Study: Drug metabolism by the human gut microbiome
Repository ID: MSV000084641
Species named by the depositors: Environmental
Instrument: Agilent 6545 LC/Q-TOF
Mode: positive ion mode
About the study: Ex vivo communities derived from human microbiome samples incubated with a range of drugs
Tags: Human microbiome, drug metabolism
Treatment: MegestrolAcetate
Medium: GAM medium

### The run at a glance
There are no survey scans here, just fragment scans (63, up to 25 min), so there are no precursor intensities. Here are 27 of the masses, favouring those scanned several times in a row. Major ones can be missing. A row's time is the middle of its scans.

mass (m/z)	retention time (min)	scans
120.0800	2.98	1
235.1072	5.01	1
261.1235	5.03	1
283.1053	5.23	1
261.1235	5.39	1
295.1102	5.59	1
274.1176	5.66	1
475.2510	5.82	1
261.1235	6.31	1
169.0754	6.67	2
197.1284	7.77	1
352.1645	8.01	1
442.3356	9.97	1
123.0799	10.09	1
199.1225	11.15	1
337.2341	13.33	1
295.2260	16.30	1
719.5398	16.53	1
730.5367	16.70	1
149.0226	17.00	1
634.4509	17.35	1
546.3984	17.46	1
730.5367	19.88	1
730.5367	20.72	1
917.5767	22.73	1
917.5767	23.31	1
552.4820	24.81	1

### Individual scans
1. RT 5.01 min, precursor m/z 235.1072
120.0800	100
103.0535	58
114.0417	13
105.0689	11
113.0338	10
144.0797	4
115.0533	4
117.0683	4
Likely formula C12H14N2O3 ([M+H]+, ion C12H15N2O3+). Confidence 0.99. Class: Carboxylic acids and derivatives.
Structure candidates for C12H14N2O3 [M+H]+, most likely first:
0.43 CYCLO(-PHE-SER), O=C1NC(Cc2ccccc2)C(=O)NC1CO
0.06 6-benzyl-3-hydroxy-3-methylpiperazine-2,5-dione, CC1(O)NC(=O)C(Cc2ccccc2)NC1=O
0.03 NC(CO)C1=NC(Cc2ccccc2)C(=O)O1 (in silico)
0.48 other
Peak assignments:
144.0797 C10H10N+ loss of C2H5NO3
120.0800 C8H10N+
115.0533 C9H7+
113.0338 C4H5N2O2+
105.0689 C8H9+
103.0535 C8H7+

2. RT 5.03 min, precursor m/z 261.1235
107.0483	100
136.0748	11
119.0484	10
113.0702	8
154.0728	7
Tentative: cyclo(tyrosyl-prolyl) (C14H16N2O3, [M+H]+), c1cc(O)ccc1CC1NC(=O)C2CCCN2C1=O, or a close isomer. (Carboxylic acids and derivatives).
Peak assignments:
136.0748 C8H10NO+
119.0484 C8H7O+
113.0702 C5H9N2O+
107.0483 C7H7O+

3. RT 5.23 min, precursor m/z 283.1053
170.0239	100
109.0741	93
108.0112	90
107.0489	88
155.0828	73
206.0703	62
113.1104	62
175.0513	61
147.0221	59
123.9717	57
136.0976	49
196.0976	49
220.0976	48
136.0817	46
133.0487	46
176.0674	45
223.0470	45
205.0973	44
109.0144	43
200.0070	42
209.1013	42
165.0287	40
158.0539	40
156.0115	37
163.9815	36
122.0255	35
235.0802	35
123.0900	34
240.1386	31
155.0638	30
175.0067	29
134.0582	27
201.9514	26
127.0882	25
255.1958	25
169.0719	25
[M+Na]+ of C14H16N2O3; probably cyclo(tyrosyl-prolyl), O=C1NC(Cc2ccc(O)cc2)C(=O)N2CCCC12 or a near isomer. Confidence 0.78. Class: Carboxylic acids and derivatives. This ion alone may not settle the call.
Peak assignments:
223.0470 C11H8N2NaO2+ loss of C3H8O
220.0976 C12H14NO3+ loss of C2H2NNa
196.0976 C10H14NO3+ loss of C4H2NNa
176.0674 C8H11NNaO2+
169.0719 C9H10N2Na+
165.0287 C7H5N2O3+
109.0741 C4H10N2Na+
107.0489 C7H7O+

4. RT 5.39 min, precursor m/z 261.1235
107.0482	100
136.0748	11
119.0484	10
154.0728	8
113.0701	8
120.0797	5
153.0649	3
[M+H]+ of C14H16N2O3. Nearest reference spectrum cyclo(tyrosyl-prolyl), O=C1NC(Cc2ccc(O)cc2)C(=O)N2CCCC12; the fit is partial, so an isomer is as likely. Compound class: Organic acids and derivatives / Carboxylic acids and derivatives.
Peak assignments:
153.0649 C7H9N2O2+
136.0748 C8H10NO+
119.0484 C8H7O+
113.0701 C5H9N2O+
107.0482 C7H7O+

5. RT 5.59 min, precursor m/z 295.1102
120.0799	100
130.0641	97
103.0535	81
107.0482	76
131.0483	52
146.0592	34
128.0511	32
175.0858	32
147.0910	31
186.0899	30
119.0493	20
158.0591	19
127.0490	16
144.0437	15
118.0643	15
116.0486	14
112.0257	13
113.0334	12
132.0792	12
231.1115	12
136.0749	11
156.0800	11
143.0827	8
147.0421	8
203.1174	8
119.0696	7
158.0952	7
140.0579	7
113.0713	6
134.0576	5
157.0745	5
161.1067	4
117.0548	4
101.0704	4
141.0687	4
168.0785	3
Likely formula C14H18N2O3S ([M+H]+, ion C14H19N2O3S+). Confidence 0.99. Class: Carboxylic acids and derivatives.
Peak assignments:
231.1115 C13H15N2O2+ loss of CH4OS
203.1174 C12H15N2O+ loss of C2H4O2S
186.0899 C12H12NO+
175.0858 C10H11N2O+
161.1067 C10H13N2+
158.0952 C11H12N+
158.0591 C10H8NO+
157.0745 C10H9N2+
156.0800 C11H10N+
147.0910 C9H11N2+
147.0421 C9H7O2+
146.0592 C9H8NO+
144.0437 C9H6NO+
136.0749 C8H10NO+
132.0792 C9H10N+
131.0483 C9H7O+
130.0641 C9H8N+
128.0511 C6H10NS+
127.0490 C5H7N2O2+
120.0799 C8H10N+
119.0493 C8H7O+
118.0643 C8H8N+
116.0486 C8H6N+
113.0713 C5H9N2O+
113.0334 C4H5N2O2+
107.0482 C7H7O+
103.0535 C8H7+
101.0704 C4H9N2O+

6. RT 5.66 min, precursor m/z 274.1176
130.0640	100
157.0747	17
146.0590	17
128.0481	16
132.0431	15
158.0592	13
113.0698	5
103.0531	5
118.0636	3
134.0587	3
Tentatively CC1NC(=O)C2CC3(O)c4ccccc4NC3N2C1=O or a related isomer (C14H15N3O3, [M+H]+). Confidence 0.52. Class: Indoles and derivatives.
Structure candidates for C14H15N3O3 [M+H]+, most likely first:
0.37 CC1NC(=O)C2CC3(O)c4ccccc4NC3N2C1=O
0.63 other
Peak assignments:
158.0592 C10H8NO+
157.0747 C10H9N2+
146.0590 C9H8NO+
132.0431 C8H6NO+
130.0640 C9H8N+
128.0481 C9H6N+
113.0698 C5H9N2O+
103.0531 C8H7+

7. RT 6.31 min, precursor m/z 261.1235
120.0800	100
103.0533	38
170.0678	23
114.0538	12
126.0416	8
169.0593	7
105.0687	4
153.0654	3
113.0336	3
[M+H]+ of C14H16N2O3. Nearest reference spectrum cyclo(Phe-4-Hyp), O=C1NC(Cc2ccccc2)C(=O)N2CC(O)CC12; the fit is partial, so an isomer is as likely. (Organic acids and derivatives > Carboxylic acids and derivatives).
Peak assignments:
169.0593 C7H9N2O3+ loss of C7H8
153.0654 C7H9N2O2+
120.0800 C8H10N+
114.0538 C5H8NO2+
113.0336 C4H5N2O2+
105.0687 C8H9+
103.0533 C8H7+

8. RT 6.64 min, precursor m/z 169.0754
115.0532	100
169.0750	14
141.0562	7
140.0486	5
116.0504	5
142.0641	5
Norharman, C11H8N2, [M+H]+, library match (level 2). SMILES c1ccc2c(c1)[nH]c1cnccc12. Class: Indoles and derivatives.
Peak assignments:
169.0750 precursor
142.0641 C10H8N+ loss of HCN
140.0486 C10H6N+ loss of CH3N
116.0504 C8H6N+ loss of C3H3N
115.0532 C9H7+ loss of C2H2N2

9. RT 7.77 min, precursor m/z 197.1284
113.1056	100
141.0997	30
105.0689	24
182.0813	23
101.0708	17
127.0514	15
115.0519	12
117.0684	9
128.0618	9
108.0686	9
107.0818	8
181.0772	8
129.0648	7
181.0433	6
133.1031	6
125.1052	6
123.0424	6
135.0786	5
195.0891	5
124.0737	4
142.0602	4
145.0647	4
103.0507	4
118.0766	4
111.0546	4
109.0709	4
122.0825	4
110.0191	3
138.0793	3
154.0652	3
Likely formula C10H16N2O2 ([M+H]+, ion C10H17N2O2+). Confidence 0.84.
Peak assignments:
135.0786 C9H11O+ loss of CH6N2O
129.0648 C5H9N2O2+ loss of C5H8
123.0424 C7H7O2+ loss of C3H10N2
117.0684 C9H9+
113.1056 C6H13N2+ loss of C4H4O2
107.0818 C3H11N2O2+ loss of C7H6
105.0689 C8H9+ loss of C2H8N2O2
103.0507 C3H7N2O2+ loss of C7H10
101.0708 C4H9N2O+ loss of C6H8O

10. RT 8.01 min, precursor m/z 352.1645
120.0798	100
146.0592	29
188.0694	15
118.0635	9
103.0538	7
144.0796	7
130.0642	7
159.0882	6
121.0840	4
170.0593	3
[M+H]+ of C20H21N3O3. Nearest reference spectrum H-phe-trp-oh, OC(=O)C(Cc1c[nH]c2ccccc12)NC(=O)C(N)Cc1ccccc1; the fit is partial, so an isomer is as likely. Class: Organic acids and derivatives / Carboxylic acids and derivatives.
Peak assignments:
188.0694 C11H10NO2+
146.0592 C9H8NO+
130.0642 C9H8N+
120.0798 C8H10N+
103.0538 C8H7+

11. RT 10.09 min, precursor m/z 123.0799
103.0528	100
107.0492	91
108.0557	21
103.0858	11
Likely formula C8H10O ([M+H]+, ion C8H11O+). Confidence 0.89.
Structure candidates for C8H10O [M+H]+, most likely first:
0.31 3,4-Xylenol, Cc1ccc(O)cc1C
0.69 other
Peak assignments:
107.0492 C7H7O+ loss of CH4

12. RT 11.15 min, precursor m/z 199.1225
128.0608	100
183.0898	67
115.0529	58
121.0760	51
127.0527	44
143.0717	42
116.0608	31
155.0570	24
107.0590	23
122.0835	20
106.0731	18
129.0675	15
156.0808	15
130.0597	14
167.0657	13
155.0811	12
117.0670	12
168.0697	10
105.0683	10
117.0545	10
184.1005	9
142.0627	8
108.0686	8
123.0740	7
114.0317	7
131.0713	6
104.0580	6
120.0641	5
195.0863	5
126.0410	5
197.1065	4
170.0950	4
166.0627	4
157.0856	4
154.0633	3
Likely formula C13H14N2 ([M+H]+, ion C13H15N2+). Confidence 0.94.
Peak assignments:
183.0898 C12H11N2+ loss of CH4
170.0950 C12H12N+ loss of CH3N
156.0808 C11H10N+ loss of C2H5N
127.0527 C10H7+ loss of C3H8N2
121.0760 C7H9N2+ loss of C6H6
115.0529 C9H7+ loss of C4H8N2
107.0590 C6H7N2+ loss of C7H8
105.0683 C8H9+ loss of C5H6N2

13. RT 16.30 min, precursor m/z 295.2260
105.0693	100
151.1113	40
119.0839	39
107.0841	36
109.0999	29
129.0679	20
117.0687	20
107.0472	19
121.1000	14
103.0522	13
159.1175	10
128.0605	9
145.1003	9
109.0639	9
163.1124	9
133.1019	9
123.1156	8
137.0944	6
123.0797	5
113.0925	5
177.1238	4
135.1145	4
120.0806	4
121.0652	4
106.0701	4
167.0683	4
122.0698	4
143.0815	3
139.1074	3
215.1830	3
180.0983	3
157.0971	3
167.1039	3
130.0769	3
Likely formula C18H30O3 ([M+H]+, ion C18H31O3+). Confidence 0.95.
Peak assignments:
163.1124 C11H15O+
159.1175 C12H15+
151.1113 C10H15O+
145.1003 C11H13+
137.0944 C9H13O+
133.1019 C10H13+
123.1156 C9H15+
123.0797 C8H11O+
121.1000 C9H13+
121.0652 C8H9O+
119.0839 C9H11+
117.0687 C9H9+
109.0999 C8H13+
109.0639 C7H9O+
107.0841 C8H11+
105.0693 C8H9+

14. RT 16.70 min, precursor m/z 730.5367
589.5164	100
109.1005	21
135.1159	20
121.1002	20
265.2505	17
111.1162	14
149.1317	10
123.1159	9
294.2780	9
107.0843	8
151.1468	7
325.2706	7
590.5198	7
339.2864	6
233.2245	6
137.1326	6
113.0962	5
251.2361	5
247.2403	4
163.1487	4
Level 3: PE 35:2 | C40H76NO8P | [M+H]+. Sum composition; the individual chains are not resolved.
Peak assignments:
589.5164 C38H69O4+
339.2864 C21H39O3+
325.2706 C20H37O3+
294.2780 C19H36NO+
265.2505 C18H33O+
251.2361 C17H31O+
247.2403 C18H31+
233.2245 C17H29+
151.1468 C11H19+
149.1317 C11H17+
137.1326 C10H17+
135.1159 C10H15+
123.1159 C9H15+
121.1002 C9H13+
113.0962 C7H13O+
111.1162 C8H15+
109.1005 C8H13+
107.0843 C8H11+

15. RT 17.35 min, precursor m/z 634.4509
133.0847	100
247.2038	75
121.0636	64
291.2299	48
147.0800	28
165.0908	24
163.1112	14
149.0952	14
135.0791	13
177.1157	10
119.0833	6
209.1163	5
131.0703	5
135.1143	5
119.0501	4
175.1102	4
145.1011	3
Tentatively Nonoxynol-9, CCCCCCCCCc1ccc(OCCOCCOCCOCCOCCOCCOCCOCCOCCO)cc1 (C33H60O10, [M+NH4]+). Confidence 0.51. Class: Phenol ethers.
Structure candidates for C33H60O10 [M+NH4]+, most likely first:
0.51 Nonoxynol-9, CCCCCCCCCc1ccc(OCCOCCOCCOCCOCCOCCOCCOCCOCCO)cc1
0.07 CCC(C)CCC(CC)c1ccc(OCCOCCOCCOCCOCCOCCOCCOCCOCCO)cc1
0.06 CCC(C)CC(C)(CC)c1ccc(OCCOCCOCCOCCOCCOCCOCCOCCOCCO)cc1
0.05 CCCCCCC(C)(C)c1ccc(OCCOCCOCCOCCOCCOCCOCCOCCOCCO)cc1
0.31 other
Peak assignments:
291.2299 C19H31O2+
247.2038 C17H27O+
209.1163 C12H17O3+
165.0908 C10H13O2+
163.1112 C11H15O+
149.0952 C10H13O+
147.0800 C10H11O+
135.0791 C9H11O+
133.0847 C6H13O3+
131.0703 C6H11O3+
121.0636 C8H9O+
119.0501 C8H7O+

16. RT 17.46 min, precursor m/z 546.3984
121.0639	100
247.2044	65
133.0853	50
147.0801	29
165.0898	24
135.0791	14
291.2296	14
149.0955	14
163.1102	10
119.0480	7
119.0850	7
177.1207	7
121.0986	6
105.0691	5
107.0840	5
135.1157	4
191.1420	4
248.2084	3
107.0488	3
Likely formula C29H52O8 ([M+NH4]+, ion C29H56NO8+). Confidence 0.90.
Structure candidates for C29H52O8 [M+NH4]+, most likely first:
0.20 CCCCCCCCCc1ccc(OCCOCCOCCOCCOCCOCCOCCO)cc1
0.17 CCCCCCC(C)(C)c1ccc(OCCOCCOCCOCCOCCOCCOCCO)cc1
0.63 other
Peak assignments:
291.2296 C19H31O2+
247.2044 C17H27O+
165.0898 C10H13O2+
163.1102 C11H15O+
149.0955 C10H13O+
147.0801 C10H11O+
135.1157 C10H15+
135.0791 C9H11O+
121.0639 C8H9O+
119.0850 C9H11+
119.0480 C8H7O+
107.0840 C8H11+
105.0691 C8H9+

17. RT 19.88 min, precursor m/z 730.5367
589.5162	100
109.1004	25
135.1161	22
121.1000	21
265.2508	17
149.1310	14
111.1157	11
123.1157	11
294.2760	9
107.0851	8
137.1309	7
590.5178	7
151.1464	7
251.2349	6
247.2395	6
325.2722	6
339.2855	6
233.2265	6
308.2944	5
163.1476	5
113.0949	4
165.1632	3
[M+H]+ of PE 35:2, C40H76NO8P (rule-based lipid annotation).
Peak assignments:
589.5162 C38H69O4+
339.2855 C21H39O3+
325.2722 C20H37O3+
308.2944 C20H38NO+
294.2760 C19H36NO+
265.2508 C18H33O+
251.2349 C17H31O+
247.2395 C18H31+
233.2265 C17H29+
163.1476 C12H19+
151.1464 C11H19+
149.1310 C11H17+
137.1309 C10H17+
135.1161 C10H15+
123.1157 C9H15+
121.1000 C9H13+
113.0949 C7H13O+
111.1157 C8H15+
109.1004 C8H13+
107.0851 C8H11+

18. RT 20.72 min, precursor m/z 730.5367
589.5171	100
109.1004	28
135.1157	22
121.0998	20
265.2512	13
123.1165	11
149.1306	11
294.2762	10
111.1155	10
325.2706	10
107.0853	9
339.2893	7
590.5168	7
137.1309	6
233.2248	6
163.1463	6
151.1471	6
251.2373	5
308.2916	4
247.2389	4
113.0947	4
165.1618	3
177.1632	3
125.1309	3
phosphatidylethanolamine; PE 35:2; C40H76NO8P; [M+H]+. Sum composition; the individual chains are not resolved.
Peak assignments:
589.5171 C38H69O4+
339.2893 C21H39O3+
325.2706 C20H37O3+
308.2916 C20H38NO+
294.2762 C19H36NO+
265.2512 C18H33O+
251.2373 C17H31O+
233.2248 C17H29+
163.1463 C12H19+
151.1471 C11H19+
149.1306 C11H17+
137.1309 C10H17+
135.1157 C10H15+
123.1165 C9H15+
121.0998 C9H13+
111.1155 C8H15+
109.1004 C8H13+
107.0853 C8H11+

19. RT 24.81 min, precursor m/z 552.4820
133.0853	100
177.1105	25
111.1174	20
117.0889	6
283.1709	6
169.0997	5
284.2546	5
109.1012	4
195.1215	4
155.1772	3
Tentatively CCCCCCCCCCCCCCCCCCOCCOCCOCCOCCOCCOCCO or a related isomer (C30H62O7, [M+NH4]+). Confidence 0.53. Class: Organooxygen compounds.
Peak assignments:
169.0997 C13H13+
111.1174 C8H15+

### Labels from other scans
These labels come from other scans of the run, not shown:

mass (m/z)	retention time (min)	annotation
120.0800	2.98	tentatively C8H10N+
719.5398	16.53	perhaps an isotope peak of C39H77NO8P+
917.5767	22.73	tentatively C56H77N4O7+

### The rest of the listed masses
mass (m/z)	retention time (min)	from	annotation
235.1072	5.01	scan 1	probably C12H14N2O3 [M+H]+
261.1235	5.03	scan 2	tentatively cyclo(tyrosyl-prolyl) or an isomer, C14H16N2O3 [M+H]+
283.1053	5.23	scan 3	likely cyclo(tyrosyl-prolyl) or an isomer, C14H16N2O3 [M+Na]+
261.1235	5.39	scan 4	tentatively cyclo(tyrosyl-prolyl) or an isomer, C14H16N2O3 [M+H]+
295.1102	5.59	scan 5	probably C14H18N2O3S [M+H]+
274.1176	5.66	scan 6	tentatively CC1NC(=O)C2CC3(O)c4ccccc4NC3N2C1=O or an isomer, C14H15N3O3 [M+H]+
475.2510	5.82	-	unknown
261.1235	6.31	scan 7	tentatively cyclo(Phe-4-Hyp) or an isomer, C14H16N2O3 [M+H]+
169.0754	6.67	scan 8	putatively Norharman, C11H8N2 [M+H]+
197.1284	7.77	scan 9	probably C10H16N2O2 [M+H]+
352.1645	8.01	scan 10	tentatively H-phe-trp-oh or an isomer, C20H21N3O3 [M+H]+
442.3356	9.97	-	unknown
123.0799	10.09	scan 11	probably C8H10O [M+H]+
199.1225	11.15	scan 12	probably C13H14N2 [M+H]+
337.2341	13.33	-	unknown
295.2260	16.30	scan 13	probably C18H30O3 [M+H]+
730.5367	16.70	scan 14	PE 35:2, C40H76NO8P [M+H]+
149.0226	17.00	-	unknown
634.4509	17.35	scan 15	tentatively Nonoxynol-9, C33H60O10 [M+NH4]+, usually a lab contaminant
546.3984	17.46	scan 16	probably C29H52O8 [M+NH4]+
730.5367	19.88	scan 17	PE 35:2, C40H76NO8P [M+H]+
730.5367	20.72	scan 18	PE 35:2, C40H76NO8P [M+H]+
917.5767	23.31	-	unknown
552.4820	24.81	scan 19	tentatively CCCCCCCCCCCCCCCCCCOCCOCCOCCOCCOCCOCCO or an isomer, C30H62O7 [M+NH4]+, usually a lab contaminant

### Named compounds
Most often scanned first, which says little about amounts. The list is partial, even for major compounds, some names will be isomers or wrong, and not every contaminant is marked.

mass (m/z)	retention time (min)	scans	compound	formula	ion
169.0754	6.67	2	putatively Norharman	C11H8N2	[M+H]+
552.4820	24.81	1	tentatively CCCCCCCCCCCCCCCCCCOCCOCCOCCOCCOCCOCCO or an isomer, usually a lab contaminant	C30H62O7	[M+NH4]+
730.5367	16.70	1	PE 35:2	C40H76NO8P	[M+H]+
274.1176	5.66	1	tentatively CC1NC(=O)C2CC3(O)c4ccccc4NC3N2C1=O or an isomer	C14H15N3O3	[M+H]+
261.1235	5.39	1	tentatively cyclo(tyrosyl-prolyl) or an isomer	C14H16N2O3	[M+H]+
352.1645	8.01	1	tentatively H-phe-trp-oh or an isomer	C20H21N3O3	[M+H]+
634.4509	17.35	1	tentatively Nonoxynol-9, usually a lab contaminant	C33H60O10	[M+NH4]+
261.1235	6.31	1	tentatively cyclo(Phe-4-Hyp) or an isomer	C14H16N2O3	[M+H]+